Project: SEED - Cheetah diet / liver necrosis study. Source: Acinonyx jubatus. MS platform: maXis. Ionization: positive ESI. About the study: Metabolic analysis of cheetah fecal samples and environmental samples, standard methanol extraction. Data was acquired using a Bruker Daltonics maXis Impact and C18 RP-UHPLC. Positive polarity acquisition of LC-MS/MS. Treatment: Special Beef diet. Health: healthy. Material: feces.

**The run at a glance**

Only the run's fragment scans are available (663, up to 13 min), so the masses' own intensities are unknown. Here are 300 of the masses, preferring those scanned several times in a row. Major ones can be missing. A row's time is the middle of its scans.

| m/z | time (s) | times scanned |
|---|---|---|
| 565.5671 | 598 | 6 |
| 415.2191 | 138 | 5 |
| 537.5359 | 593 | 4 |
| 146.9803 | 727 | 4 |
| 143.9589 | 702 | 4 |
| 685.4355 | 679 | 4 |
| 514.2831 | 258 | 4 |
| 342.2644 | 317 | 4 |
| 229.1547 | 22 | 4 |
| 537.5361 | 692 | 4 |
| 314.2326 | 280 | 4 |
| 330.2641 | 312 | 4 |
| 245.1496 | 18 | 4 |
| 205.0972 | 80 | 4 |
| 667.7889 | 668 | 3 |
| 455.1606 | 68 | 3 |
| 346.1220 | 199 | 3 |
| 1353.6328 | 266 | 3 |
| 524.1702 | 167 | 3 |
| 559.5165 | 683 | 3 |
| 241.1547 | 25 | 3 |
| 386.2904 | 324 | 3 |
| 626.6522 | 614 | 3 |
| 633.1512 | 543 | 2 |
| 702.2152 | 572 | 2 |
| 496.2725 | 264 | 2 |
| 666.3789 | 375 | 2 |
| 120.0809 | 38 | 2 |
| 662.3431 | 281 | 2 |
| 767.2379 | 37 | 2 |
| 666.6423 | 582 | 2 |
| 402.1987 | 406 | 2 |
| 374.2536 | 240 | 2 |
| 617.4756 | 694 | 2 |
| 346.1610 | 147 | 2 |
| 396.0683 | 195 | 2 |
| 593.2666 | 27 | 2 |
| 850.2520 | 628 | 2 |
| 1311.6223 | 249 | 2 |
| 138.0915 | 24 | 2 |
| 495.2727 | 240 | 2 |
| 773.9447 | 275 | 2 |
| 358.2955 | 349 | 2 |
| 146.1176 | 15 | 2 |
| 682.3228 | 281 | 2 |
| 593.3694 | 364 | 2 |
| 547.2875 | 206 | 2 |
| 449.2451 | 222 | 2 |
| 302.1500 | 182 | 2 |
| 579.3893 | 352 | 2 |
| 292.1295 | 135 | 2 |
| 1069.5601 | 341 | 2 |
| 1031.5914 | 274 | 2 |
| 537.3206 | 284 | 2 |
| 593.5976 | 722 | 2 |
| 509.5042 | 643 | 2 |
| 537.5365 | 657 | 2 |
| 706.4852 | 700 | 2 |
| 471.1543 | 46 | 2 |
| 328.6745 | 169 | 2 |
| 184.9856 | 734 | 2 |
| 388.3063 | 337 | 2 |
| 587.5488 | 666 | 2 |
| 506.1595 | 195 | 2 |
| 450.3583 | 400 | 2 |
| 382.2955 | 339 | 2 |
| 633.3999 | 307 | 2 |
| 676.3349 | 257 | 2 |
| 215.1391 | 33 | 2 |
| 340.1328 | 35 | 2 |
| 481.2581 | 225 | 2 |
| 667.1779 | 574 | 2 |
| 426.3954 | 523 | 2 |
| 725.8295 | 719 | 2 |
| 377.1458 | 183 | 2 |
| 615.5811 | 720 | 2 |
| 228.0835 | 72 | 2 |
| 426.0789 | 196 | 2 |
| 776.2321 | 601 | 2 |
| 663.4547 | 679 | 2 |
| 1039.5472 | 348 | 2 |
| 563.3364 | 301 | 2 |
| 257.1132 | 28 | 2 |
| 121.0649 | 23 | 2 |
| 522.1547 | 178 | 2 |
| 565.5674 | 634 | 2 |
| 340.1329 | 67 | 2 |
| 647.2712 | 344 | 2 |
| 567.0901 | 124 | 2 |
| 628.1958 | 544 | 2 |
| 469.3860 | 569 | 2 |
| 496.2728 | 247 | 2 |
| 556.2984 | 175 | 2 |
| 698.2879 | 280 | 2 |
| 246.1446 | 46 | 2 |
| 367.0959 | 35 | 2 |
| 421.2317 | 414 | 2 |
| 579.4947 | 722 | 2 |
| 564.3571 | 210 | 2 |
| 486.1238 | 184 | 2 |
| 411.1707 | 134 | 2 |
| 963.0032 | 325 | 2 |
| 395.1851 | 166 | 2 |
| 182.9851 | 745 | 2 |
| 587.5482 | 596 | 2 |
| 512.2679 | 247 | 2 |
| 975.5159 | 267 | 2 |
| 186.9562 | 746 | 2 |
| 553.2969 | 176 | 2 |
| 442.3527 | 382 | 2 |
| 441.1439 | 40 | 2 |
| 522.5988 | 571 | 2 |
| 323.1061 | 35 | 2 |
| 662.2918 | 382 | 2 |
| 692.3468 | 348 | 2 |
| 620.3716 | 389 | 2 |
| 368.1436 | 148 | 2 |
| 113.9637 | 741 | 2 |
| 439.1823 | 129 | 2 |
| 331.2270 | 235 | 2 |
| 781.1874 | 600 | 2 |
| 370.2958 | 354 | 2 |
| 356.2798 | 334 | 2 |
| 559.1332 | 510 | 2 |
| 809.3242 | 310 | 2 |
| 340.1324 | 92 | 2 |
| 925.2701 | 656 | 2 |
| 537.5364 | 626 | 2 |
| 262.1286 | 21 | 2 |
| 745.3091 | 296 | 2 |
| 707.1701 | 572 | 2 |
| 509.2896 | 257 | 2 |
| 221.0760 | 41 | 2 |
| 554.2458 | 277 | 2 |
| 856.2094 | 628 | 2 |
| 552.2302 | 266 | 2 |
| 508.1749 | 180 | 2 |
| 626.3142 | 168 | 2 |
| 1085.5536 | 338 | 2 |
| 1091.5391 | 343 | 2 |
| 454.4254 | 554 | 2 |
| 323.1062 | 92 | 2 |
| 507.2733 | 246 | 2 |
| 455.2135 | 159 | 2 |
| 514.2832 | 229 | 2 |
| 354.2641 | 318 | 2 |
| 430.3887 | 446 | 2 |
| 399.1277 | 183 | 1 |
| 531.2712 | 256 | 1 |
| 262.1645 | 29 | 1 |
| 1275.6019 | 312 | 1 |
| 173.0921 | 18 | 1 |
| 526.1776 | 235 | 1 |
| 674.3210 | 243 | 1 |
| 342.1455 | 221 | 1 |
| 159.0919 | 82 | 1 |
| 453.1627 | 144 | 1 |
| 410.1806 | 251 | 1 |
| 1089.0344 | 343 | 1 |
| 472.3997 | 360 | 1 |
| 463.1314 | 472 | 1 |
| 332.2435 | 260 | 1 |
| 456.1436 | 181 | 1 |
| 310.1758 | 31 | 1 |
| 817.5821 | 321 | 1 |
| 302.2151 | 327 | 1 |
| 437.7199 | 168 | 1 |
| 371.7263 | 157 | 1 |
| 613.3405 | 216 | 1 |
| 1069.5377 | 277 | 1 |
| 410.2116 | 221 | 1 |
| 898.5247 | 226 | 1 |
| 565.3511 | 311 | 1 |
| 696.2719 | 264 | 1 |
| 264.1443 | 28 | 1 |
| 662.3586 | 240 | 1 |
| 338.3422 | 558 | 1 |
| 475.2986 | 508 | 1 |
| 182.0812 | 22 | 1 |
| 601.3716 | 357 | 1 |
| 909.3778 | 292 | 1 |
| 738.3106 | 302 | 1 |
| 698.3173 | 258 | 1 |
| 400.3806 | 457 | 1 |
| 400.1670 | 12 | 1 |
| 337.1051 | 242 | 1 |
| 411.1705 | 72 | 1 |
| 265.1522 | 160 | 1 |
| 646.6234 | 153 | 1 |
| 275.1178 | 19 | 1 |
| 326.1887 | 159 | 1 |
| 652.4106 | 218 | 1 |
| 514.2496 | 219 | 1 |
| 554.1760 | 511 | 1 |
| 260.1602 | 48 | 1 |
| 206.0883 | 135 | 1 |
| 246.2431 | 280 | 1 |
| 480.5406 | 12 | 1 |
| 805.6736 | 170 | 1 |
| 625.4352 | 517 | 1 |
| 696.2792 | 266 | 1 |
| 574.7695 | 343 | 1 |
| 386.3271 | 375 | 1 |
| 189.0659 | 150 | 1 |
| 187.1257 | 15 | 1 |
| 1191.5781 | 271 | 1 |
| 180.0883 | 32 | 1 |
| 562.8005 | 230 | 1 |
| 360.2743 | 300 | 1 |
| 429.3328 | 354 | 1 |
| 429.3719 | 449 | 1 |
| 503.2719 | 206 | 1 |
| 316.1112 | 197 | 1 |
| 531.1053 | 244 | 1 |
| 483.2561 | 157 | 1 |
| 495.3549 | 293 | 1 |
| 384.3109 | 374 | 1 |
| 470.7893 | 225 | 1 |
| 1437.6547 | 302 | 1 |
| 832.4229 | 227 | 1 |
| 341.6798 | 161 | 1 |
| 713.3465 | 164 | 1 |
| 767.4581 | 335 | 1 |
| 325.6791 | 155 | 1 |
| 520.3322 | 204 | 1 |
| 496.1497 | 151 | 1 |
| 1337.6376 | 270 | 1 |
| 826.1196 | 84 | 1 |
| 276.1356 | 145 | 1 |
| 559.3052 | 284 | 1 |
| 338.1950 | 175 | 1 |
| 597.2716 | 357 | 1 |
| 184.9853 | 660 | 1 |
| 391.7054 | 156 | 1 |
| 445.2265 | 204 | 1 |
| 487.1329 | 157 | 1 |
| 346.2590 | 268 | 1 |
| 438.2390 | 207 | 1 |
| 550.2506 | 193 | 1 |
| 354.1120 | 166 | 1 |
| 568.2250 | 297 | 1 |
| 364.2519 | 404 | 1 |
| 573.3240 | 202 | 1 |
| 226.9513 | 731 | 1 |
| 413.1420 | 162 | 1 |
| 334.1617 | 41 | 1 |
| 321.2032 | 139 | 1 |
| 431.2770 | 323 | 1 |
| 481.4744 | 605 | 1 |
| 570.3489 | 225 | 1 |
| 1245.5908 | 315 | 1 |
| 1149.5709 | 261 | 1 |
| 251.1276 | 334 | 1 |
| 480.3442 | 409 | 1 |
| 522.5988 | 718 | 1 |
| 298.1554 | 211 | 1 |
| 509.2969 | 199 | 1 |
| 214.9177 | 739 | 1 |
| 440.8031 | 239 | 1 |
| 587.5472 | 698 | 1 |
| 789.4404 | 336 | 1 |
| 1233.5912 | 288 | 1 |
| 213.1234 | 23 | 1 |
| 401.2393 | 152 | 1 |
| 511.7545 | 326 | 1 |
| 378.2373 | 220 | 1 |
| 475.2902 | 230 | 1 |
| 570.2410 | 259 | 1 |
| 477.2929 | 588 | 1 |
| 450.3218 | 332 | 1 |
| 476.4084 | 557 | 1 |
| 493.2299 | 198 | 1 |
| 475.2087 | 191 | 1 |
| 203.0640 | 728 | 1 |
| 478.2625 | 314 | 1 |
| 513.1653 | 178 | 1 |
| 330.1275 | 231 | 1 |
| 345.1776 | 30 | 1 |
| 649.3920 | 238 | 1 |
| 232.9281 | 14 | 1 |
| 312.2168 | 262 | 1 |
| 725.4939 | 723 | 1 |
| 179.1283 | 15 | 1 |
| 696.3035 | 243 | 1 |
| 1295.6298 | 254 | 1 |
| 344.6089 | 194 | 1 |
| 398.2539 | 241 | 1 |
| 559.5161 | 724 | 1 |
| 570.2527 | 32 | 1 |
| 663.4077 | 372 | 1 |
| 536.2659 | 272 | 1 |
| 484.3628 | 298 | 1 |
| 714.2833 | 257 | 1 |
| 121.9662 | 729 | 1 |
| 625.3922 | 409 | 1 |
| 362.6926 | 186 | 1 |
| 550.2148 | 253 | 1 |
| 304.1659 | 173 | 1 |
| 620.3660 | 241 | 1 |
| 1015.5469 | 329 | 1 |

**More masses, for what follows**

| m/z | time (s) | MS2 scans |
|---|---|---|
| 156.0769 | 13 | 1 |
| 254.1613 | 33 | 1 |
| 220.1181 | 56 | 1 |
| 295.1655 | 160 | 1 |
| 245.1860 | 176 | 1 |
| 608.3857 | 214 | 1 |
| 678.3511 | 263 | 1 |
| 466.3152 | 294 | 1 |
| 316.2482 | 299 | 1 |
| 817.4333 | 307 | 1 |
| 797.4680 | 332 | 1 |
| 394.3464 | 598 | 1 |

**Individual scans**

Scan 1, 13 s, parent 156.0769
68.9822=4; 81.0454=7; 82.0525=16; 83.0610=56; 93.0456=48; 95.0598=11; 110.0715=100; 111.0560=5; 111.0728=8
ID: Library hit: histidine; C6H9N3O2; [M+H]+; NC(Cc1c[nH]cn1)C(=O)O. Class: Organic acids and derivatives > Carboxylic acids and derivatives.
Peaks:
  111.0560: C5H7N2O+ (CH3NO lost)
  110.0715: C5H8N3+ histidine immonium
  95.0598: C5H7N2+ (CH3NO2 lost)
  93.0456: C5H5N2+ (CH5NO2 lost)
  83.0610: C4H7N2+ (C2H3NO2 lost)
  81.0454: C4H5N2+ (C2H5NO2 lost)

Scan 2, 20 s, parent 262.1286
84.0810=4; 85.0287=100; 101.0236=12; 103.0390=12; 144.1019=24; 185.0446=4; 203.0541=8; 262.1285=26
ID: Fragments are those of a acylcarnitine. Mass fits CAR 4:1;O2, C11H19NO6, as [M+H]+. The places of the oxygens and of any double bond are not determined.
Peaks:
  262.1285: C11H20NO6+ (precursor)
  185.0446: C8H9O5+
  144.1019: C7H14NO2+ (C4H6O4 lost)
  103.0390: C4H7O3+ (C7H13NO3 lost)
  101.0236: C4H5O3+ (C7H15NO3 lost)
  85.0287: C4H5O2+ (C7H15NO4 lost)
  84.0810: C5H10N+ (C6H10O6 lost)

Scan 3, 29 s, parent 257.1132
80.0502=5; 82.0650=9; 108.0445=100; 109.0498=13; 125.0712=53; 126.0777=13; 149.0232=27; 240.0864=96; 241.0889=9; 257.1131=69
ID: [M+H]+ of C11H16N2O5; best candidate, uncertain: 1-(beta-Ribofuranosyl)-1,4-dihydronicotinamide, NC(=O)C1=CN(C2OC(CO)C(O)C2O)C=CC1. (p = 0.56).
Peaks:
  257.1131: C11H17N2O5+ (precursor)
  240.0864: C11H14NO5+ (NH3 lost)
  149.0232: C8H5O3+
  125.0712: C6H9N2O+ (C5H8O4 lost)
  108.0445: C6H6NO+ (C5H11NO4 lost)
  82.0650: C5H8N+ (C6H9NO5 lost)
  80.0502: C5H6N+ (C6H11NO5 lost)
Candidates for C11H16N2O5 [M+H]+, with the chance of each:
  1-(beta-Ribofuranosyl)-1,4-dihydronicotinamide, NC(=O)C1=CN(C2OC(CO)C(O)C2O)C=CC1 56%
  NC(=O)C1=CN(C2(O)COC(CO)C2O)C=CC1 3%
  something else 41%

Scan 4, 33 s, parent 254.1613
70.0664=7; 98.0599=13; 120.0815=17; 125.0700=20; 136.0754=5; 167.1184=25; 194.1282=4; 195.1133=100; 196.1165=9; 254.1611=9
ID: [M+H]+ of C11H19N5O2; a weak lead is Verpacamide A, NC(N)=NCCCC1NC(=O)C2CCCN2C1=O or something close to it. (p = 0.69). Class: Carboxylic acids and derivatives.
Peaks:
  254.1611: C11H20N5O2+ (precursor)
  195.1133: C10H15N2O2+ (CH5N3 lost)
  194.1282: C10H16N3O+ (CH4N2O lost)
  167.1184: C9H15N2O+ (C2H5N3O lost)
  136.0754: C8H10NO+ (C3H10N4O lost)
  120.0815: C8H10N+ (C3H10N4O2 lost)
  98.0599: C5H8NO+ (C6H12N4O lost)

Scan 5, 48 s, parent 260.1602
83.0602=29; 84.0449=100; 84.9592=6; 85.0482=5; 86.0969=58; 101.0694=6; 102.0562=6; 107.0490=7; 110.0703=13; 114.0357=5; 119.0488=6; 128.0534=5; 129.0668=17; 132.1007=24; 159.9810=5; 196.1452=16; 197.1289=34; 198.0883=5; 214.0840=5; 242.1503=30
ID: [M+H]+ of C11H21N3O4; a weak lead is Gln-Leu, CC(C)CC(NC(=O)C(N)CCC(N)=O)C(=O)O or something close to it. (p = 0.54). Class: Carboxylic acids and derivatives.
Peaks:
  242.1503: C11H20N3O3+ (H2O lost)
  198.0883: C8H12N3O3+
  197.1289: C10H17N2O2+ (CH5NO2 lost)
  196.1452: C10H18N3O+ (CH2O2 + H2O lost)
  129.0668: C5H9N2O2+ (C6H13NO2 lost)
  119.0488: C8H7O+
  107.0490: C7H7O+
  86.0969: C5H12N+ (C6H10N2O4 lost)
  84.0449: C4H6NO+ (C7H16N2O3 lost)
  83.0602: C4H7N2+ (C7H15NO4 lost)

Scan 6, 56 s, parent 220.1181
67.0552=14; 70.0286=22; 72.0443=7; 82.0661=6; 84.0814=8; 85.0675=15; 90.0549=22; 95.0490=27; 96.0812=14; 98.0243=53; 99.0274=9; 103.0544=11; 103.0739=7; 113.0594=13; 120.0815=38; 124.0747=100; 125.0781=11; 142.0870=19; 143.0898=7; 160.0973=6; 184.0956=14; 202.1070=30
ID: pantothenic acid, CC(C)(CO)C(O)C(=O)NCCC(=O)O; C9H17NO5, [M+H]+. No standard was run. (p = 0.92). Class: Organooxygen compounds.
Peaks:
  202.1070: C9H16NO4+ (H2O lost)
  160.0973: C7H14NO3+ (C2H4O2 lost)
  142.0870: C7H12NO2+ (C2H6O3 lost)
  120.0815: C8H10N+
  113.0594: C6H9O2+ (C3H9NO3 lost)
  103.0544: C8H7+
  98.0243: C4H4NO2+
  96.0812: C6H10N+ (C3H8O5 lost)
  95.0490: C6H7O+
  90.0549: C3H8NO2+ (C6H10O3 lost)
  84.0814: C5H10N+ (C4H8O5 lost)
  82.0661: C5H8N+ (C4H10O5 lost)
  72.0443: C3H6NO+ (C6H12O4 lost)
  70.0286: C3H4NO+ (C6H14O4 lost)
  67.0552: C5H7+ (C4H11NO5 lost)
Candidates for C9H17NO5 [M+H]+, with the chance of each:
  pantothenic acid, CC(C)(CO)C(O)C(=O)NCCC(=O)O 92%
  something else 8%

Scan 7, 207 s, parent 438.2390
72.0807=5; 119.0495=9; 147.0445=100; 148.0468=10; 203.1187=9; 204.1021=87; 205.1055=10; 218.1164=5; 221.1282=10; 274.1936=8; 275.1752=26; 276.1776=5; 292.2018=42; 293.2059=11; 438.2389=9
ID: Level 3: C25H31N3O4 | [M+H]+ | Dicoumaroyl Spermidine or isomer | O=C(C=Cc1ccc(O)cc1)NCCCCNCCCNC(=O)C=Cc1ccc(O)cc1. Belongs to Benzenoids / Benzene and substituted derivatives.
Peaks:
  438.2389: C25H32N3O4+ (precursor)
  292.2018: C16H26N3O2+ (C9H6O2 lost)
  275.1752: C16H23N2O2+ (C9H9NO2 lost)
  221.1282: C12H17N2O2+
  204.1021: C12H14NO2+
  203.1187: C12H15N2O+
  147.0445: C9H7O2+
  119.0495: C8H7O+
  72.0807: C4H10N+

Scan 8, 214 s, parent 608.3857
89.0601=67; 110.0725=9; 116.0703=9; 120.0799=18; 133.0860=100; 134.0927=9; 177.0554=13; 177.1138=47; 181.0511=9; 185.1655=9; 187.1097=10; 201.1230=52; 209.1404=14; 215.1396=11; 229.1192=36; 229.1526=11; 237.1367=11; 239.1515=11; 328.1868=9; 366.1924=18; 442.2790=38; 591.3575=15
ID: Likely HO-PEG13-OH, OCCOCCOCCOCCOCCOCCOCCOCCOCCOCCOCCOCCOCCO (C26H54O14, [M+NH4]+). (p = 0.85). Class: Organooxygen compounds.
Peaks:
  591.3575: C26H55O14+ (NH3 lost)
  239.1515: C13H21NO3+•
  237.1367: C13H19NO3+•
  209.1404: C12H19NO2+•
  177.0554: C10H9O3+
  133.0860: C6H13O3+
  89.0601: C4H9O2+
Candidates for C26H54O14 [M+NH4]+, with the chance of each:
  HO-PEG13-OH, OCCOCCOCCOCCOCCOCCOCCOCCOCCOCCOCCOCCOCCO 85%
  something else 15%

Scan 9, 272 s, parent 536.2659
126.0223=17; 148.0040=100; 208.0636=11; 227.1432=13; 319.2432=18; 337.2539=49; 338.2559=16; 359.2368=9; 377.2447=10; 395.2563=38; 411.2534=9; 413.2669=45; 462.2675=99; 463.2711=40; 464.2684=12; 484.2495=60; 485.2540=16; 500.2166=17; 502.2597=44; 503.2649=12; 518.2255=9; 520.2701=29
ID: [M+Na]+ of C26H43NO7S; a weak lead is CC(CCC(=O)NCCS(=O)(=O)O)C1CCC2C3C(O)CC4CC(O)CCC4(C)C3CC(=O)C12C or something close to it. (p = 0.58).
Peaks:
  464.2684: C22H42NO7S+ (C4HNa lost)
  462.2675: C26H40NO4S+
  413.2669: C24H38NaO4+ (C2H5NO3S lost)
  411.2534: C21H40NaO4S+ (C5H3NO3 lost)
  395.2563: C24H36NaO3+ (C2H7NO4S lost)
  227.1432: C16H19O+
  208.0636: C7H14NO4S+
  126.0223: C2H8NO3S+

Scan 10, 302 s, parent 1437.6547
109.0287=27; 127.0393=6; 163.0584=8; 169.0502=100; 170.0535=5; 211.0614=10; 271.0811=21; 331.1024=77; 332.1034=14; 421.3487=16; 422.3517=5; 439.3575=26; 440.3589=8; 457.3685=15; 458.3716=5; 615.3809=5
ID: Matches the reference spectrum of soyasaponin Ab. Formula C67H104O33, ion [M+H]+, structure CC(=O)OCC1OC(OC2C(O)COC(OC3C(O)C(C)(C)CC4C5=CCC6C7(C)CCC(OC8OC(C(=O)O)C(O)C(O)C8OC8OC(CO)C(O)C(O)C8OC8OC(CO)C(O)C(O)C8O)C(C)(CO)C7CCC6(C)C5(C)CCC43C)C2O)C(OC(C)=O)C(OC(C)=O)C1OC(C)=O. A positional isomer or stereoisomer could give the same spectrum. Belongs to Lipids and lipid-like molecules / Prenol lipids.

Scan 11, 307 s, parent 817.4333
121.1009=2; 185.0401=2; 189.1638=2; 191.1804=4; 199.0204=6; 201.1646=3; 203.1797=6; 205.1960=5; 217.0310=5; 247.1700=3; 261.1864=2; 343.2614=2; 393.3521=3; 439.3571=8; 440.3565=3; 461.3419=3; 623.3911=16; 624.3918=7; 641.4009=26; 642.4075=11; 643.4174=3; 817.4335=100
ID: [M+Na]+ of C42H66O14; probably Wedelin, CC1(C)CCC2(C(=O)OC3OC(CO)C(O)C(O)C3O)CCC3(C)C(=CCC4C5(C)CCC(OC6OC(C(=O)O)C(O)C(O)C6O)C(C)(C)C5CCC43C)C2C1 or a near isomer. (p = 0.85). Class: Prenol lipids.
Peaks:
  817.4335: C42H66NaO14+ (precursor)
  643.4174: C36H60NaO8+ (C6H6O6 lost)
  641.4009: C36H58NaO8+ (C6H8O6 lost)
  623.3911: C36H56NaO7+ (C6H10O7 lost)
  461.3419: C32H45O2+
  439.3571: C30H47O2+
  393.3521: C29H45+
  343.2614: C21H36NaO2+
  247.1700: C16H23O2+
  205.1960: C15H25+
  203.1797: C15H23+
  201.1646: C15H21+
  191.1804: C14H23+
  189.1638: C14H21+
  121.1009: C9H13+
Candidates for C42H66O14 [M+Na]+, with the chance of each:
  Wedelin, CC1(C)CCC2(C(=O)OC3OC(CO)C(O)C(O)C3O)CCC3(C)C(=CCC4C5(C)CCC(OC6OC(C(=O)O)C(O)C(O)C6O)C(C)(C)C5CCC43C)C2C1 20%
  CC1CCC2(C(=O)OC3OC(CO)C(O)C(O)C3O)CCC3(C)C(=CCC4C5(C)CCC(OC6OC(C(=O)O)C(O)C(O)C6O)C(C)(C)C5CCC43C)C2C1C 7%
  CC1(C(=O)OC2OC(CO)C(O)C(O)C2O)CCC2(C)CCC3(C)C(=CCC4C5(C)CCC(OC6OC(C(=O)O)C(O)C(O)C6O)C(C)(C)C5CCC43C)C2C1 3%
  something else 70%

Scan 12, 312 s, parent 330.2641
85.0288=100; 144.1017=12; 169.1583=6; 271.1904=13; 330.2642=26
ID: Lipid: CAR 11:0 (C18H35NO4, [M+H]+). The spectrum gives chain length, not branching or attachment site.
Peaks:
  330.2642: C18H36NO4+ (precursor)
  271.1904: C15H27O4+ (C3H9N lost)
  169.1583: C11H21O+ (C7H15NO3 lost)
  144.1017: C7H14NO2+ (C11H22O2 lost)
  85.0288: C4H5O2+

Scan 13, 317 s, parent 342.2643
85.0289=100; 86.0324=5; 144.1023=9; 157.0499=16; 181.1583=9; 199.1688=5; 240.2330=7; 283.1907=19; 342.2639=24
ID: Level 3: CAR 12:1 | C19H35NO4 | [M+H]+. Double-bond position and branching are not determined.
Peaks:
  342.2639: C19H36NO4+ (precursor)
  283.1907: C16H27O4+ (C3H9N lost)
  240.2330: C15H30NO+ (C4H6O3 lost)
  199.1688: C12H23O2+ (C7H13NO2 lost)
  181.1583: C12H21O+ (C7H15NO3 lost)
  157.0499: C7H9O4+ (C12H27N lost)
  144.1023: C7H14NO2+ (C12H22O2 lost)
  85.0289: C4H5O2+

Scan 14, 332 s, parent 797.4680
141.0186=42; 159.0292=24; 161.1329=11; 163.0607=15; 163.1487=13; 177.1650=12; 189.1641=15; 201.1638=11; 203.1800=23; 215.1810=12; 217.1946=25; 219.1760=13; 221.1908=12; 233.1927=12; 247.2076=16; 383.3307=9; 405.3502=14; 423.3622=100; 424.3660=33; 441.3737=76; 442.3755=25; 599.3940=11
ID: [M+H]+ of C42H68O14; a weak lead is Soyasaponin III, CC1(C)CC(O)C2(C)CCC3(C)C(=CCC4C5(C)CCC(OC6OC(C(=O)O)C(O)C(O)C6OC6OC(CO)C(O)C(O)C6O)C(C)(CO)C5CCC43C)C2C1 or something close to it. (p = 0.69). Class: Prenol lipids.
Peaks:
  599.3940: C36H55O7+ (C6H14O7 lost)
  441.3737: C30H49O2+
  423.3622: C30H47O+
  383.3307: C27H43O+
  221.1908: C15H25O+
  217.1946: C16H25+
  203.1800: C15H23+
  201.1638: C15H21+
  189.1641: C14H21+
  163.1487: C12H19+
  163.0607: C6H11O5+
  161.1329: C12H17+
  159.0292: C6H7O5+
  141.0186: C6H5O4+

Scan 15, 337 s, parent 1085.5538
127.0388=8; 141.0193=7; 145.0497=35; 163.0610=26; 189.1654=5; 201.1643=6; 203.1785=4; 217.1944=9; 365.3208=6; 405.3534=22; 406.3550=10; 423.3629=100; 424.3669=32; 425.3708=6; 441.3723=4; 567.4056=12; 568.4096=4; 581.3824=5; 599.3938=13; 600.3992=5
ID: [M+H]+ of C54H84O22; probably CC1=C(O)C(=O)CC(OC2CC(C)(C)CC3C4=CCC5C6(C)CCC(OC7OC(C(=O)O)C(O)C(O)C7OC7OC(CO)C(O)C(O)C7OC7OC(CO)C(O)C(O)C7O)C(C)(CO)C6CCC5(C)C4(C)CCC23C)O1 or a near isomer. (p = 0.70). Class: Prenol lipids.
Peaks:
  599.3938: C36H55O7+
  441.3723: C30H49O2+
  423.3629: C30H47O+
  405.3534: C30H45+
  365.3208: C27H41+
  217.1944: C16H25+
  201.1643: C15H21+
  163.0610: C6H11O5+
  145.0497: C6H9O4+
  141.0193: C6H5O4+
  127.0388: C6H7O3+

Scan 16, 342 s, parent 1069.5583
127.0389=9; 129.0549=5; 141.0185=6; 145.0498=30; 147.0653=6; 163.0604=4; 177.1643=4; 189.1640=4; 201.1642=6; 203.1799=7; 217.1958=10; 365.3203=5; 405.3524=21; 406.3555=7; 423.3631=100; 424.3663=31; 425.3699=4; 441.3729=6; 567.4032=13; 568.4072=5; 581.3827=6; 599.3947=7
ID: [M+H]+ of C54H84O21; probably Soyasaponin bg, CC1=C(O)C(=O)CC(OC2CC(C)(C)CC3C4=CCC5C6(C)CCC(OC7OC(C(=O)O)C(O)C(O)C7OC7OC(CO)C(O)C(O)C7OC7OC(C)C(O)C(O)C7O)C(C)(CO)C6CCC5(C)C4(C)CCC23C)O1 or a near isomer. (p = 0.72).
Peaks:
  599.3947: C36H55O7+
  441.3729: C30H49O2+
  423.3631: C30H47O+
  405.3524: C30H45+
  365.3203: C27H41+
  217.1958: C16H25+
  203.1799: C15H23+
  201.1642: C15H21+
  189.1640: C14H21+
  177.1643: C13H21+
  163.0604: C6H11O5+
  147.0653: C6H11O4+
  145.0498: C6H9O4+
  141.0185: C6H5O4+
  129.0549: C6H9O3+
  127.0389: C6H7O3+

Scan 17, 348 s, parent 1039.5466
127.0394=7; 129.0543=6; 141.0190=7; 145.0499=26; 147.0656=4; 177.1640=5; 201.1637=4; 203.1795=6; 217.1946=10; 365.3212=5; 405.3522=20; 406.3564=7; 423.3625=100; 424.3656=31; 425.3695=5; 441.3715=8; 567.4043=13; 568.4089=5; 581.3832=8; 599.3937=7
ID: [M+H]+ of C53H82O20; probably 3-Rha(1-2)Ara(1-2)GluA-22-DDMP Soyasaponenol B (NMR), CC1=C(O)C(=O)CC(OC2CC(C)(C)CC3C4=CCC5C6(C)CCC(OC7OC(C(=O)O)C(O)C(O)C7OC7OCC(O)C(O)C7OC7OC(C)C(O)C(O)C7O)C(C)(CO)C6CCC5(C)C4(C)CCC23C)O1 or a near isomer. (p = 0.80). Class: Organooxygen compounds.
Peaks:
  599.3937: C36H55O7+
  581.3832: C36H53O6+
  441.3715: C30H49O2+
  423.3625: C30H47O+
  405.3522: C30H45+
  365.3212: C27H41+
  217.1946: C16H25+
  203.1795: C15H23+
  201.1637: C15H21+
  177.1640: C13H21+
  147.0656: C6H11O4+
  145.0499: C6H9O4+
  141.0190: C6H5O4+
  129.0543: C6H9O3+
  127.0394: C6H7O3+

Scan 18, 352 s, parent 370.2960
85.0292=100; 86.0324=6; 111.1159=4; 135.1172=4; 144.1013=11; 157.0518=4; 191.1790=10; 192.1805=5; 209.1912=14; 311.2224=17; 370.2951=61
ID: Fragments are those of a acylcarnitine. Mass fits CAR 14:1, C21H39NO4, as [M+H]+. The chain is known only by its carbons and double bonds.
Peaks:
  370.2951: C21H40NO4+ (precursor)
  311.2224: C18H31O4+ (C3H9N lost)
  191.1790: C14H23+ (C7H17NO4 lost)
  144.1013: C7H14NO2+
  135.1172: C10H15+
  85.0292: C4H5O2+

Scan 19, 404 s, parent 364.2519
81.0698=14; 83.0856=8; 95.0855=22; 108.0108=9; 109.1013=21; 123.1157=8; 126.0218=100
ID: Putatively Tau-C16:0 (C18H37NO4S, [M+H]+): CCCCCCCCCCCCCCCC(=O)NCCS(=O)(=O)O Branching and double-bond position are not determined by this spectrum. Compound class: Fatty Acyls.
Peaks:
  126.0218: C2H8NO3S+
  109.1013: C8H13+
  108.0108: C2H6NO2S+
  95.0855: C7H11+
  83.0856: C6H11+
  81.0698: C6H9+

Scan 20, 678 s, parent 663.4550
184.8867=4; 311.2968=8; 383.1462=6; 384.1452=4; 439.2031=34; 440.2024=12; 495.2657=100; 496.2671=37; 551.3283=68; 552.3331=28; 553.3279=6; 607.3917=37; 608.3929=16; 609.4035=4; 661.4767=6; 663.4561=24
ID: Level 2: Tris(2,4-di-tert-butylphenyl)phosphate | C42H63O4P | [M+H]+ | CC(C)(C)c1ccc(OP(=O)(Oc2ccc(C(C)(C)C)cc2C(C)(C)C)Oc2ccc(C(C)(C)C)cc2C(C)(C)C)c(C(C)(C)C)c1. Compound class: Organic acids and derivatives > Organic phosphoric acids and derivatives.
Peaks:
  663.4561: C42H64O4P+ (precursor)
  607.3917: C38H56O4P+ (C4H8 lost)
  551.3283: C34H48O4P+ (C8H16 lost)
  495.2657: C30H40O4P+ (C12H24 lost)
  439.2031: C26H32O4P+

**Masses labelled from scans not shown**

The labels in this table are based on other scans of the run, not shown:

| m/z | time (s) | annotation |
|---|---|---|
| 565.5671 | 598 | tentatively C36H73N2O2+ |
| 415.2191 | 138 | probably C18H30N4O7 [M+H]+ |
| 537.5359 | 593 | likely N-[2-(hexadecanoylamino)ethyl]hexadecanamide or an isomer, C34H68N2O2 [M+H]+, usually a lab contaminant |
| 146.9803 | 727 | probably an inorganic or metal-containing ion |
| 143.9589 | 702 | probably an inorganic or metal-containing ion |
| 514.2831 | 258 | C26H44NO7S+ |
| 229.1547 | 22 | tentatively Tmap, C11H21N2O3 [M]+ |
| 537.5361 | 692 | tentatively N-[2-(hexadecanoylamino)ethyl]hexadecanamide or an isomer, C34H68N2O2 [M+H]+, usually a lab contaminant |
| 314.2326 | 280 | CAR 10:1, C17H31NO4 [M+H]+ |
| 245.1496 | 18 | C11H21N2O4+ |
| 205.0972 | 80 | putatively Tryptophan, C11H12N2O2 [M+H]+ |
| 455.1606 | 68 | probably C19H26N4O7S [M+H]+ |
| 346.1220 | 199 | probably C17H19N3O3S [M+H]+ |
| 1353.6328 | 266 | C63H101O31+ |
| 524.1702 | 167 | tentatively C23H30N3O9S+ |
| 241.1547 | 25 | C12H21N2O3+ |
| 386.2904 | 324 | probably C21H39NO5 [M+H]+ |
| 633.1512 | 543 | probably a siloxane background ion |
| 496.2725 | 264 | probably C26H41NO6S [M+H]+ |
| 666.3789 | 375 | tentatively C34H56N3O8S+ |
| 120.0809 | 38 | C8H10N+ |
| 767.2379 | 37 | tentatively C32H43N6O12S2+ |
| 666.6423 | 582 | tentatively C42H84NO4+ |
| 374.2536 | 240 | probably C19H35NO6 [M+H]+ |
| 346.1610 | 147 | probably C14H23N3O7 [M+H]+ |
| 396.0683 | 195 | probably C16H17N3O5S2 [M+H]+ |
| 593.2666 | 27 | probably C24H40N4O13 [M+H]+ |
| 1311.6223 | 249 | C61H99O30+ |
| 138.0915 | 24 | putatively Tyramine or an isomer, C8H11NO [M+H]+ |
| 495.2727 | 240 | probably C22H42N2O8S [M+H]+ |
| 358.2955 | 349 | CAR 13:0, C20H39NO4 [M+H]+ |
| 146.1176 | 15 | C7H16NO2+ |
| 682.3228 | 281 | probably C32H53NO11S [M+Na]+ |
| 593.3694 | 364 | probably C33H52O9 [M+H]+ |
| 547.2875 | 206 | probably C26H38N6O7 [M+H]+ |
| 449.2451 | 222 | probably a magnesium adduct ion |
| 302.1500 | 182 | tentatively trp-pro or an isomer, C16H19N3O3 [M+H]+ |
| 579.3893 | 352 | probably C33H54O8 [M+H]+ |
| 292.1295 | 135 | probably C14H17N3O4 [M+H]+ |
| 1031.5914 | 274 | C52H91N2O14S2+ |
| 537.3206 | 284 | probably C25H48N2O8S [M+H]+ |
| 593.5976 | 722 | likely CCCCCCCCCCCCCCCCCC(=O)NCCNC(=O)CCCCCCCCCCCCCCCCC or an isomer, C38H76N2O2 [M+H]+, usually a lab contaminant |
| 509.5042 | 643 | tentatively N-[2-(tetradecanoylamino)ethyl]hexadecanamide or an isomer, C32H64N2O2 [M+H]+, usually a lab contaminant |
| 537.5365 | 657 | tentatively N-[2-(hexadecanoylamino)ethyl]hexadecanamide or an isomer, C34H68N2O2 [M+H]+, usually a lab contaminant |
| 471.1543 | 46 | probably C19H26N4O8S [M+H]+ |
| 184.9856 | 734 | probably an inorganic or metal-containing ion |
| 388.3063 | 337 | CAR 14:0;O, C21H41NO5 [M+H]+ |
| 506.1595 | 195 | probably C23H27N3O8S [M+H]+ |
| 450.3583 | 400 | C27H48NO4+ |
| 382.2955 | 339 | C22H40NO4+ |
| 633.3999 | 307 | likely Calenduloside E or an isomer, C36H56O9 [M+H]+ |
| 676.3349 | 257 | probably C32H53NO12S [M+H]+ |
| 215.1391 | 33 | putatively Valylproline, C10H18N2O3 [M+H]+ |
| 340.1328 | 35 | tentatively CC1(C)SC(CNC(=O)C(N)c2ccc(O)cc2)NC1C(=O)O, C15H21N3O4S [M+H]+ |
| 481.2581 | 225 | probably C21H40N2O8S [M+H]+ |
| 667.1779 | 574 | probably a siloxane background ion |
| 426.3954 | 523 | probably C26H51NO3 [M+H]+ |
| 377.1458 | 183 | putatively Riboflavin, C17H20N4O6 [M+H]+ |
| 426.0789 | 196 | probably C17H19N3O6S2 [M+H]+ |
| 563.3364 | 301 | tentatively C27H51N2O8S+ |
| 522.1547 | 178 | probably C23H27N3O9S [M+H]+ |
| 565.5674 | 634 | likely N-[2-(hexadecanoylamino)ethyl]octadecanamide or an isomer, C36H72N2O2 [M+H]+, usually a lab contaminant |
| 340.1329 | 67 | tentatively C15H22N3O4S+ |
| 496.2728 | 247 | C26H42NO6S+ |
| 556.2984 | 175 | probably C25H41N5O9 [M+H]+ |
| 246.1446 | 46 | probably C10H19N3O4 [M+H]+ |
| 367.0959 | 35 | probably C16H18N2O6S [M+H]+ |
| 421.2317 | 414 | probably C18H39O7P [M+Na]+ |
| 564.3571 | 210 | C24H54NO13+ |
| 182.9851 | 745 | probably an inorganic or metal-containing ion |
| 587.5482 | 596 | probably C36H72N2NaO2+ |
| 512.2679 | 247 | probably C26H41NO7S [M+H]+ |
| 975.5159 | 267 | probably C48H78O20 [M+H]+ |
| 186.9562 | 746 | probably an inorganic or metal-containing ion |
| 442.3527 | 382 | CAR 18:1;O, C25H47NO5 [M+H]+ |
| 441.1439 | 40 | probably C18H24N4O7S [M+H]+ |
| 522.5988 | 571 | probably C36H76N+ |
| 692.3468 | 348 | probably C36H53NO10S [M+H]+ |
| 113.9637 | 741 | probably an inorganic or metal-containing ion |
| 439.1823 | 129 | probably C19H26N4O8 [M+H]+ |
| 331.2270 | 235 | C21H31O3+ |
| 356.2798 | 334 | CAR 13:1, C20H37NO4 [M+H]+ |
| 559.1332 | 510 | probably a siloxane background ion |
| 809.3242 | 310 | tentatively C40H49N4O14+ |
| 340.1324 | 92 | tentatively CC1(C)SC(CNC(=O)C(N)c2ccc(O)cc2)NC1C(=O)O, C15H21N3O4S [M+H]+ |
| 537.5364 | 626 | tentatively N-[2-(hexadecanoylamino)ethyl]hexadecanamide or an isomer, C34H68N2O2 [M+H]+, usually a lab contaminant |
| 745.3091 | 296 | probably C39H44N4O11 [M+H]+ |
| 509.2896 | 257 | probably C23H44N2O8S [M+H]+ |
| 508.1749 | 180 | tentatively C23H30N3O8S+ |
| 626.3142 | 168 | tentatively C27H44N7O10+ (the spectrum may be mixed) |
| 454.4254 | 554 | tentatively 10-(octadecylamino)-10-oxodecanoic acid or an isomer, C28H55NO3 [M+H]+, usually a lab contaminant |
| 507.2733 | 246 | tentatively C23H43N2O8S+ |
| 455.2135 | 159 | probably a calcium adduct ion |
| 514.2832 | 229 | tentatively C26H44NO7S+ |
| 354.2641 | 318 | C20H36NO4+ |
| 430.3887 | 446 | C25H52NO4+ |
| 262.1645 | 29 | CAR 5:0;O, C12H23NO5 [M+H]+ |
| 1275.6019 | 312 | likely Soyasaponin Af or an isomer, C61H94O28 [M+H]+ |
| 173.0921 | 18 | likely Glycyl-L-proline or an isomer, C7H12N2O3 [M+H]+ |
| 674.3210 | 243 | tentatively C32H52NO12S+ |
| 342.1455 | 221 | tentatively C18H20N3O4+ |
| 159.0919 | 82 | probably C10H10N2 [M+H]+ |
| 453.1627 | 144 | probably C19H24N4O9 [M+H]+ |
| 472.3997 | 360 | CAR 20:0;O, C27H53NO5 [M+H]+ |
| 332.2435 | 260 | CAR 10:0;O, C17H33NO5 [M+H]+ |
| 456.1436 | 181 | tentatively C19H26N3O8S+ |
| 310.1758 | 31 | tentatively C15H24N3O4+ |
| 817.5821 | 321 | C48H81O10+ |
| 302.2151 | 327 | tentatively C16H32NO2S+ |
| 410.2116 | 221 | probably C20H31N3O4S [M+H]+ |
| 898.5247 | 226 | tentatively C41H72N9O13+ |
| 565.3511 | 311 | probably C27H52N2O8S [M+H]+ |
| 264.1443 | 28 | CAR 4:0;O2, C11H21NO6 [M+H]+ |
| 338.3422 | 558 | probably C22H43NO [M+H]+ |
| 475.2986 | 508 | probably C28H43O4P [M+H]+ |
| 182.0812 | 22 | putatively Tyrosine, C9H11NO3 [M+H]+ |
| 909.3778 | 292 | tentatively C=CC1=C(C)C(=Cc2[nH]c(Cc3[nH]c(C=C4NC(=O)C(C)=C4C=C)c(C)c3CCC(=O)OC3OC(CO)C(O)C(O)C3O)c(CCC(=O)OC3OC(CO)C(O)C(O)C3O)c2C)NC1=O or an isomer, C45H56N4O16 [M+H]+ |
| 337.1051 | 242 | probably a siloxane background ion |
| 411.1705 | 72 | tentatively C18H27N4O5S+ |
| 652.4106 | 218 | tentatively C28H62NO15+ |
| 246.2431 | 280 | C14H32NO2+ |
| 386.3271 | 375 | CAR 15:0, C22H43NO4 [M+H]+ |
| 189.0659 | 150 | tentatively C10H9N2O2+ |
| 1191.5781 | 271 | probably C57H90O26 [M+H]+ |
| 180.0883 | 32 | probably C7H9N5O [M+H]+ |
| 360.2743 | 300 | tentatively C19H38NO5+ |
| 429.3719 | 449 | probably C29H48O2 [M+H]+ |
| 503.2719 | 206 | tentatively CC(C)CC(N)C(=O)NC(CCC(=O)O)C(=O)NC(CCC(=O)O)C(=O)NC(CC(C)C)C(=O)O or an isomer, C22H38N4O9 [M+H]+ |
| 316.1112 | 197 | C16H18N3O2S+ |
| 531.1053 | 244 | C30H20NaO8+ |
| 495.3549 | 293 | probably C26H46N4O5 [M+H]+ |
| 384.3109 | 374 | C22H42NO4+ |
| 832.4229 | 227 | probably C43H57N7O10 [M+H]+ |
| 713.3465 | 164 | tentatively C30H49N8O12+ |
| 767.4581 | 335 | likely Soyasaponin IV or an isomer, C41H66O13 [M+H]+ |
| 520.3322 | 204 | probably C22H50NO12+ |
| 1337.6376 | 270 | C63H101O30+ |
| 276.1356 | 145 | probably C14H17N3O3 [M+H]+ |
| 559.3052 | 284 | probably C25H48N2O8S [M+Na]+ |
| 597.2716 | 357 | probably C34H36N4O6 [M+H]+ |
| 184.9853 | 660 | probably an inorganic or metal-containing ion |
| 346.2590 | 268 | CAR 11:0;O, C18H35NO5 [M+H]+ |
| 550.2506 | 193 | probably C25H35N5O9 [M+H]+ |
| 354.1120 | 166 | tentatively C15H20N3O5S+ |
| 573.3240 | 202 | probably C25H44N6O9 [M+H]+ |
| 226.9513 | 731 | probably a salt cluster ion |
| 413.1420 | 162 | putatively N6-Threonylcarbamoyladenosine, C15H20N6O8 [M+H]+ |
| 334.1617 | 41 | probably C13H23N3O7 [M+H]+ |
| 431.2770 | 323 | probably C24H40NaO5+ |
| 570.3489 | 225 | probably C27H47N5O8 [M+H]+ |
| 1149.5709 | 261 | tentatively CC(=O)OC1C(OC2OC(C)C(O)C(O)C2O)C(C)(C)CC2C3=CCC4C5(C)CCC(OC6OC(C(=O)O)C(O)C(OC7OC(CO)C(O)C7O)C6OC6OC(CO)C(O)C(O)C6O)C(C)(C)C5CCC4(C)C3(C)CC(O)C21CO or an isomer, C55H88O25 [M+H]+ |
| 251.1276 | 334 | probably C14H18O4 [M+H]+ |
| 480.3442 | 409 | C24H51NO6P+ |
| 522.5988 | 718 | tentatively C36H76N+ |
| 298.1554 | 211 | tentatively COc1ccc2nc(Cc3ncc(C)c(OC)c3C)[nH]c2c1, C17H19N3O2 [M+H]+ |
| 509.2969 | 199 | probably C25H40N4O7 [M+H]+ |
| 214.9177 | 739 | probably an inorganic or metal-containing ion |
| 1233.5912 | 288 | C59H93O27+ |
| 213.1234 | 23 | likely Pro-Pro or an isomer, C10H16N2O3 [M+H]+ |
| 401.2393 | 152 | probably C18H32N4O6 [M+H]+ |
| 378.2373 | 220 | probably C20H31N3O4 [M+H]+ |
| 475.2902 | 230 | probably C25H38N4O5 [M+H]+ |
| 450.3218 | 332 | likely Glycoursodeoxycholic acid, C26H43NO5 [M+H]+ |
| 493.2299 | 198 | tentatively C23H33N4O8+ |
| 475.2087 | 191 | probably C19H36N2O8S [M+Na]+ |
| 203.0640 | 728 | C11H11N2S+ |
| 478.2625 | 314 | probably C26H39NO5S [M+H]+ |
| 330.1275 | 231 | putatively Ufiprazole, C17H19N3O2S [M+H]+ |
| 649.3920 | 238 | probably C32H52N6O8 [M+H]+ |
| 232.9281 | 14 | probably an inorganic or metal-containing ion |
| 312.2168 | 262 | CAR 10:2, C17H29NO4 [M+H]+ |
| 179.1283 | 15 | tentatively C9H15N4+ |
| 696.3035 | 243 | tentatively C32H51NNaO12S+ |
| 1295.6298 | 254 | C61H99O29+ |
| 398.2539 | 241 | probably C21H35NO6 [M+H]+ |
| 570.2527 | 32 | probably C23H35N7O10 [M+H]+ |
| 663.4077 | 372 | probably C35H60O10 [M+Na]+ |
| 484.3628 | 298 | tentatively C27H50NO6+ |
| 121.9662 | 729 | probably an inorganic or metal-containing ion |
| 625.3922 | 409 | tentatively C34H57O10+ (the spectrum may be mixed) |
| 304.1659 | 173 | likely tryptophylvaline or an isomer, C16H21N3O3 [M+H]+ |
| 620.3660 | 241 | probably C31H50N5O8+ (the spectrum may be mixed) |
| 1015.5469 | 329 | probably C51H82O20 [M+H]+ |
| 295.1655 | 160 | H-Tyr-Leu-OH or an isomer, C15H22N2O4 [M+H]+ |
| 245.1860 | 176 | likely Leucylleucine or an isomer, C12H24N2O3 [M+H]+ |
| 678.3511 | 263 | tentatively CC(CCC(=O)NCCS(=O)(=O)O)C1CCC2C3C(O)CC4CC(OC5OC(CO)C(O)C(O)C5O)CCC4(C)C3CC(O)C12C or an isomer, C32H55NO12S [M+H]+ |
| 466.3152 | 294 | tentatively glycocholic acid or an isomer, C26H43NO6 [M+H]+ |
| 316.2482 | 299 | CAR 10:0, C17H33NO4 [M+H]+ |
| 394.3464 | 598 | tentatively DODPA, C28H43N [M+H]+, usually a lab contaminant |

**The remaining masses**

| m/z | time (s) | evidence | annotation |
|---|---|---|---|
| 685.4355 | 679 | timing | probably [M+Na]+ of the molecule that gives 663.4547 (putatively Tris(2,4-di-tert-butylphenyl)phosphate), usually a lab contaminant |
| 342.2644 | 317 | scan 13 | CAR 12:1, C19H35NO4 [M+H]+ |
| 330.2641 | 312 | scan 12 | CAR 11:0, C18H35NO4 [M+H]+ |
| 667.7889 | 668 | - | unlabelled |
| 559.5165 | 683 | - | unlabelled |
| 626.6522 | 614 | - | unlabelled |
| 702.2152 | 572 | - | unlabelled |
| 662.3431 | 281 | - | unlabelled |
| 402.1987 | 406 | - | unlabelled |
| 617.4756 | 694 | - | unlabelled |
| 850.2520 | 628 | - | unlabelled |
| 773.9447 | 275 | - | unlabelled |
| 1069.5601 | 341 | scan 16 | likely Soyasaponin bg or an isomer, C54H84O21 [M+H]+ |
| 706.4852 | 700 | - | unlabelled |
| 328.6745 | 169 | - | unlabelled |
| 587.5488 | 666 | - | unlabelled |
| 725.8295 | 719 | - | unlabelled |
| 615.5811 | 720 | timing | probably [M+Na]+ of the molecule that gives 593.5976 (C38H76N2O2), usually a lab contaminant |
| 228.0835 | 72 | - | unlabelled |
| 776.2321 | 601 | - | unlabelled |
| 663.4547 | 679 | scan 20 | putatively Tris(2,4-di-tert-butylphenyl)phosphate, C42H63O4P [M+H]+, usually a lab contaminant |
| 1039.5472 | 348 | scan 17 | likely 3-Rha(1-2)Ara(1-2)GluA-22-DDMP Soyasaponenol B (NMR) or an isomer, C53H82O20 [M+H]+ |
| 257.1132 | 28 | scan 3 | tentatively 1-(beta-Ribofuranosyl)-1,4-dihydronicotinamide, C11H16N2O5 [M+H]+ |
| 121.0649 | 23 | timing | probably [M+H-NH3]+ of the molecule that gives 138.0915 (putatively Tyramine or an isomer) |
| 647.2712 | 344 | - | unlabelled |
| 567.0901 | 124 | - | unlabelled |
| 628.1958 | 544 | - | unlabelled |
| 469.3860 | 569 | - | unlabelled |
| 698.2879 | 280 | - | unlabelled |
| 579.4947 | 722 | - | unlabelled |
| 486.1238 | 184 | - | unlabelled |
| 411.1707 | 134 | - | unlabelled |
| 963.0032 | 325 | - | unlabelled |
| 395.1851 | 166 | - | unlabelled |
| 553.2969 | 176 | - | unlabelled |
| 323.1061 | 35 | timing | probably [M+H-NH3]+ of the molecule that gives 340.1328 (tentatively CC1(C)SC(CNC(=O)C(N)c2ccc(O)cc2)NC1C(=O)O) |
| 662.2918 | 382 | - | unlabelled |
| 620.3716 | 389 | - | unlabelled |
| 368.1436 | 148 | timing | probably [M+Na]+ of the molecule that gives 346.1610 (C14H23N3O7) |
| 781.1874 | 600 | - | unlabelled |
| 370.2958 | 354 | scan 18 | CAR 14:1, C21H39NO4 [M+H]+ |
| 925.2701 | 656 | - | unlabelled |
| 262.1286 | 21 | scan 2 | CAR 4:1;O2, C11H19NO6 [M+H]+ |
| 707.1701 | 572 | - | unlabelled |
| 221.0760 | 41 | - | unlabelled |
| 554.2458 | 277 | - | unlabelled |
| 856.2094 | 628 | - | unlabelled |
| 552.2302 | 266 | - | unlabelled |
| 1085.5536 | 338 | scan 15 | likely CC1=C(O)C(=O)CC(OC2CC(C)(C)CC3C4=CCC5C6(C)CCC(OC7OC(C(=O)O)C(O)C(O)C7OC7OC(CO)C(O)C(O)C7OC7OC(CO)C(O)C(O)C7O)C(C)(CO)C6CCC5(C)C4(C)CCC23C)O1 or an isomer, C54H84O22 [M+H]+ |
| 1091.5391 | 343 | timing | probably [M+Na]+ of the molecule that gives 1069.5601 (likely Soyasaponin bg or an isomer) |
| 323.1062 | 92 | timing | probably [M+H-NH3]+ of the molecule that gives 340.1324 (tentatively CC1(C)SC(CNC(=O)C(N)c2ccc(O)cc2)NC1C(=O)O) |
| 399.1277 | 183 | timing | probably [M+Na]+ of the molecule that gives 377.1458 (putatively Riboflavin) |
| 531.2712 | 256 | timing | probably [M+Na]+ of the molecule that gives 509.2896 (C23H44N2O8S) |
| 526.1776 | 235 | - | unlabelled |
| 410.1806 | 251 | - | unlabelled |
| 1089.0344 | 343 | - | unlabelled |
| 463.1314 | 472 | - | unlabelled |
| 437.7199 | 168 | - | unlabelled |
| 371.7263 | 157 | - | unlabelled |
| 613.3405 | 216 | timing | probably [M+Na]+ of the molecule that gives 608.3857 (likely HO-PEG13-OH), usually a lab contaminant |
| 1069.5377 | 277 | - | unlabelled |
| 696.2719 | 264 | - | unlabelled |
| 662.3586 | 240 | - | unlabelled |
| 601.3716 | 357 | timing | probably [M+Na]+ of the molecule that gives 579.3893 (C33H54O8) |
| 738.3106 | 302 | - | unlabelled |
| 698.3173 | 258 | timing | probably [M+Na]+ of the molecule that gives 676.3349 (C32H53NO12S) |
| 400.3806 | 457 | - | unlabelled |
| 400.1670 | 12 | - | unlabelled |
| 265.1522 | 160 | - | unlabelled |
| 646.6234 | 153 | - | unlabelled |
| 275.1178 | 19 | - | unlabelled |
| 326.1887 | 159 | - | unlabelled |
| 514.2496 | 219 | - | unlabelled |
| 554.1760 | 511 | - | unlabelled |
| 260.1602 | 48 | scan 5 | tentatively Gln-Leu or an isomer, C11H21N3O4 [M+H]+ |
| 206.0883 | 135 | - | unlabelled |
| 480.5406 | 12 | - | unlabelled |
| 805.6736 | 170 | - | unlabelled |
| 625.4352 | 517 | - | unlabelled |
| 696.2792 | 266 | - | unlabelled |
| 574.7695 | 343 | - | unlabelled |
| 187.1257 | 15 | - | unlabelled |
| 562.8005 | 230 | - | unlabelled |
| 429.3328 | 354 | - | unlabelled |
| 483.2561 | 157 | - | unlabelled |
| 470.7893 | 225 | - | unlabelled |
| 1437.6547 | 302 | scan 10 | putatively soyasaponin Ab or an isomer, C67H104O33 [M+H]+ |
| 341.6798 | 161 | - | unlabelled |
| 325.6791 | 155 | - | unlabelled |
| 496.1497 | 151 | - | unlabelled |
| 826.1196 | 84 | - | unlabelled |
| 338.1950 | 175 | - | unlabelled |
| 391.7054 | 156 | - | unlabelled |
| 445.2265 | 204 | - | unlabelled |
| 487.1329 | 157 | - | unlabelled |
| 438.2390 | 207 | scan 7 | tentatively Dicoumaroyl Spermidine or an isomer, C25H31N3O4 [M+H]+ |
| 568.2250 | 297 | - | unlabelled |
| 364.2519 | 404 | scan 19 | putatively Tau-C16:0 or an isomer, C18H37NO4S [M+H]+ |
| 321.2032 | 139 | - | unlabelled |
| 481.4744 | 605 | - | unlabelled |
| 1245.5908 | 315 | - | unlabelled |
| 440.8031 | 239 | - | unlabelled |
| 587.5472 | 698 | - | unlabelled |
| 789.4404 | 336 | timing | probably [M+Na]+ of the molecule that gives 767.4581 (likely Soyasaponin IV or an isomer) |
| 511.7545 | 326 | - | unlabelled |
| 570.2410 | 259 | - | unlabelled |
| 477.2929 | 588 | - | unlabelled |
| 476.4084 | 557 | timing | probably [M+Na]+ of the molecule that gives 454.4254 (tentatively 10-(octadecylamino)-10-oxodecanoic acid or an isomer), usually a lab contaminant |
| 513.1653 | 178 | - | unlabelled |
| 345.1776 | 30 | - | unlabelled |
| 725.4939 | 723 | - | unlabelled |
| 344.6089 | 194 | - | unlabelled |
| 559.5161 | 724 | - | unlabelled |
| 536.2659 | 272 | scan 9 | tentatively CC(CCC(=O)NCCS(=O)(=O)O)C1CCC2C3C(O)CC4CC(O)CCC4(C)C3CC(=O)C12C or an isomer, C26H43NO7S [M+Na]+ |
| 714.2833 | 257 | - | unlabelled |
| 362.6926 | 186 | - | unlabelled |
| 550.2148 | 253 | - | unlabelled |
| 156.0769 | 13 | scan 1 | putatively histidine, C6H9N3O2 [M+H]+ |
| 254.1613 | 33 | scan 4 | tentatively Verpacamide A or an isomer, C11H19N5O2 [M+H]+ |
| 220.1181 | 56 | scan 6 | pantothenic acid, C9H17NO5 [M+H]+ |
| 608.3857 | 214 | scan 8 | likely HO-PEG13-OH, C26H54O14 [M+NH4]+, usually a lab contaminant |
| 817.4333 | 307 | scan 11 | likely Wedelin or an isomer, C42H66O14 [M+Na]+ |
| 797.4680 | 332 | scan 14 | tentatively Soyasaponin III or an isomer, C42H68O14 [M+H]+ |

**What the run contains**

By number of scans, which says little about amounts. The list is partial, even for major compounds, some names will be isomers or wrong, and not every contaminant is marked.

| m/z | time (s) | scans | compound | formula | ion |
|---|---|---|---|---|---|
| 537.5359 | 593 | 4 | likely N-[2-(hexadecanoylamino)ethyl]hexadecanamide or an isomer, usually a lab contaminant | C34H68N2O2 | [M+H]+ |
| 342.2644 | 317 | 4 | CAR 12:1 | C19H35NO4 | [M+H]+ |
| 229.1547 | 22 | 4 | tentatively Tmap | C11H21N2O3 | [M]+ |
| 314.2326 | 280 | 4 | CAR 10:1 | C17H31NO4 | [M+H]+ |
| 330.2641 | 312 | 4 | CAR 11:0 | C18H35NO4 | [M+H]+ |
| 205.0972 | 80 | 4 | putatively Tryptophan | C11H12N2O2 | [M+H]+ |
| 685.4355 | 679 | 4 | putatively Tris(2,4-di-tert-butylphenyl)phosphate, usually a lab contaminant | C42H63O4P | probably [M+Na]+ |
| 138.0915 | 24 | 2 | putatively Tyramine or an isomer | C8H11NO | [M+H]+ |
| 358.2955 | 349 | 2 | CAR 13:0 | C20H39NO4 | [M+H]+ |
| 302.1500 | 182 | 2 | tentatively trp-pro or an isomer | C16H19N3O3 | [M+H]+ |
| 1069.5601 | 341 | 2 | likely Soyasaponin bg or an isomer | C54H84O21 | [M+H]+ |
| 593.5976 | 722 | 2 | likely CCCCCCCCCCCCCCCCCC(=O)NCCNC(=O)CCCCCCCCCCCCCCCCC or an isomer, usually a lab contaminant | C38H76N2O2 | [M+H]+ |
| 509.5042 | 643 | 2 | tentatively N-[2-(tetradecanoylamino)ethyl]hexadecanamide or an isomer, usually a lab contaminant | C32H64N2O2 | [M+H]+ |
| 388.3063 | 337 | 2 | CAR 14:0;O | C21H41NO5 | [M+H]+ |
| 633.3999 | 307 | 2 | likely Calenduloside E or an isomer | C36H56O9 | [M+H]+ |
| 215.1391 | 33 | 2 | putatively Valylproline | C10H18N2O3 | [M+H]+ |
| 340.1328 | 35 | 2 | tentatively CC1(C)SC(CNC(=O)C(N)c2ccc(O)cc2)NC1C(=O)O | C15H21N3O4S | [M+H]+ |
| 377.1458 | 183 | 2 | putatively Riboflavin | C17H20N4O6 | [M+H]+ |
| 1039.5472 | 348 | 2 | likely 3-Rha(1-2)Ara(1-2)GluA-22-DDMP Soyasaponenol B (NMR) or an isomer | C53H82O20 | [M+H]+ |
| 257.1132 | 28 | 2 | tentatively 1-(beta-Ribofuranosyl)-1,4-dihydronicotinamide | C11H16N2O5 | [M+H]+ |
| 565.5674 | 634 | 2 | likely N-[2-(hexadecanoylamino)ethyl]octadecanamide or an isomer, usually a lab contaminant | C36H72N2O2 | [M+H]+ |
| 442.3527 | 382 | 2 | CAR 18:1;O | C25H47NO5 | [M+H]+ |
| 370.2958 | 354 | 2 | CAR 14:1 | C21H39NO4 | [M+H]+ |
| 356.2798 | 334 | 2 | CAR 13:1 | C20H37NO4 | [M+H]+ |
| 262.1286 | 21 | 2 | CAR 4:1;O2 | C11H19NO6 | [M+H]+ |
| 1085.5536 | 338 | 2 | likely CC1=C(O)C(=O)CC(OC2CC(C)(C)CC3C4=CCC5C6(C)CCC(OC7OC(C(=O)O)C(O)C(O)C7OC7OC(CO)C(O)C(O)C7OC7OC(CO)C(O)C(O)C7O)C(C)(CO)C6CCC5(C)C4(C)CCC23C)O1 or an isomer | C54H84O22 | [M+H]+ |
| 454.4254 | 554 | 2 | tentatively 10-(octadecylamino)-10-oxodecanoic acid or an isomer, usually a lab contaminant | C28H55NO3 | [M+H]+ |
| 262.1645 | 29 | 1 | CAR 5:0;O | C12H23NO5 | [M+H]+ |
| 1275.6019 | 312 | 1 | likely Soyasaponin Af or an isomer | C61H94O28 | [M+H]+ |
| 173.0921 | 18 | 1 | likely Glycyl-L-proline or an isomer | C7H12N2O3 | [M+H]+ |
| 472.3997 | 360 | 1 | CAR 20:0;O | C27H53NO5 | [M+H]+ |
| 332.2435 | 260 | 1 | CAR 10:0;O | C17H33NO5 | [M+H]+ |
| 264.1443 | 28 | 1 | CAR 4:0;O2 | C11H21NO6 | [M+H]+ |
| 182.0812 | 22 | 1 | putatively Tyrosine | C9H11NO3 | [M+H]+ |
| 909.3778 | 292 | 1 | tentatively C=CC1=C(C)C(=Cc2[nH]c(Cc3[nH]c(C=C4NC(=O)C(C)=C4C=C)c(C)c3CCC(=O)OC3OC(CO)C(O)C(O)C3O)c(CCC(=O)OC3OC(CO)C(O)C(O)C3O)c2C)NC1=O or an isomer | C45H56N4O16 | [M+H]+ |
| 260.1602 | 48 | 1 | tentatively Gln-Leu or an isomer | C11H21N3O4 | [M+H]+ |
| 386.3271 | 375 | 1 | CAR 15:0 | C22H43NO4 | [M+H]+ |
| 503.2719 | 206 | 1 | tentatively CC(C)CC(N)C(=O)NC(CCC(=O)O)C(=O)NC(CCC(=O)O)C(=O)NC(CC(C)C)C(=O)O or an isomer | C22H38N4O9 | [M+H]+ |
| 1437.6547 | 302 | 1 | putatively soyasaponin Ab or an isomer | C67H104O33 | [M+H]+ |
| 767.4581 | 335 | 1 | likely Soyasaponin IV or an isomer | C41H66O13 | [M+H]+ |
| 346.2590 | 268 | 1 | CAR 11:0;O | C18H35NO5 | [M+H]+ |
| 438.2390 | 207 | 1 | tentatively Dicoumaroyl Spermidine or an isomer | C25H31N3O4 | [M+H]+ |
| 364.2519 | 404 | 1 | putatively Tau-C16:0 or an isomer | C18H37NO4S | [M+H]+ |
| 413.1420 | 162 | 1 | putatively N6-Threonylcarbamoyladenosine | C15H20N6O8 | [M+H]+ |
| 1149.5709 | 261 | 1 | tentatively CC(=O)OC1C(OC2OC(C)C(O)C(O)C2O)C(C)(C)CC2C3=CCC4C5(C)CCC(OC6OC(C(=O)O)C(O)C(OC7OC(CO)C(O)C7O)C6OC6OC(CO)C(O)C(O)C6O)C(C)(C)C5CCC4(C)C3(C)CC(O)C21CO or an isomer | C55H88O25 | [M+H]+ |
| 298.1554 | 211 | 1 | tentatively COc1ccc2nc(Cc3ncc(C)c(OC)c3C)[nH]c2c1 | C17H19N3O2 | [M+H]+ |
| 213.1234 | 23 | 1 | likely Pro-Pro or an isomer | C10H16N2O3 | [M+H]+ |
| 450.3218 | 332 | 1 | likely Glycoursodeoxycholic acid | C26H43NO5 | [M+H]+ |
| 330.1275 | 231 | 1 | putatively Ufiprazole | C17H19N3O2S | [M+H]+ |
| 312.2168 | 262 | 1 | CAR 10:2 | C17H29NO4 | [M+H]+ |
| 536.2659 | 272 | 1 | tentatively CC(CCC(=O)NCCS(=O)(=O)O)C1CCC2C3C(O)CC4CC(O)CCC4(C)C3CC(=O)C12C or an isomer | C26H43NO7S | [M+Na]+ |
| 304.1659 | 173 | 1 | likely tryptophylvaline or an isomer | C16H21N3O3 | [M+H]+ |
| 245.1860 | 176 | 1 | likely Leucylleucine or an isomer | C12H24N2O3 | [M+H]+ |
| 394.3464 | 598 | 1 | tentatively DODPA, usually a lab contaminant | C28H43N | [M+H]+ |
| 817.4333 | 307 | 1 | likely Wedelin or an isomer | C42H66O14 | [M+Na]+ |
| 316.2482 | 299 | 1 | CAR 10:0 | C17H33NO4 | [M+H]+ |
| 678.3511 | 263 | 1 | tentatively CC(CCC(=O)NCCS(=O)(=O)O)C1CCC2C3C(O)CC4CC(OC5OC(CO)C(O)C(O)C5O)CCC4(C)C3CC(O)C12C or an isomer | C32H55NO12S | [M+H]+ |
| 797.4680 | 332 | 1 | tentatively Soyasaponin III or an isomer | C42H68O14 | [M+H]+ |
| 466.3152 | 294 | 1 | tentatively glycocholic acid or an isomer | C26H43NO6 | [M+H]+ |
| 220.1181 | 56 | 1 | pantothenic acid | C9H17NO5 | [M+H]+ |
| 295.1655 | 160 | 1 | H-Tyr-Leu-OH or an isomer | C15H22N2O4 | [M+H]+ |
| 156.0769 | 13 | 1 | putatively histidine | C6H9N3O2 | [M+H]+ |
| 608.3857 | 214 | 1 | likely HO-PEG13-OH, usually a lab contaminant | C26H54O14 | [M+NH4]+ |
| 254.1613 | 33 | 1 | tentatively Verpacamide A or an isomer | C11H19N5O2 | [M+H]+ |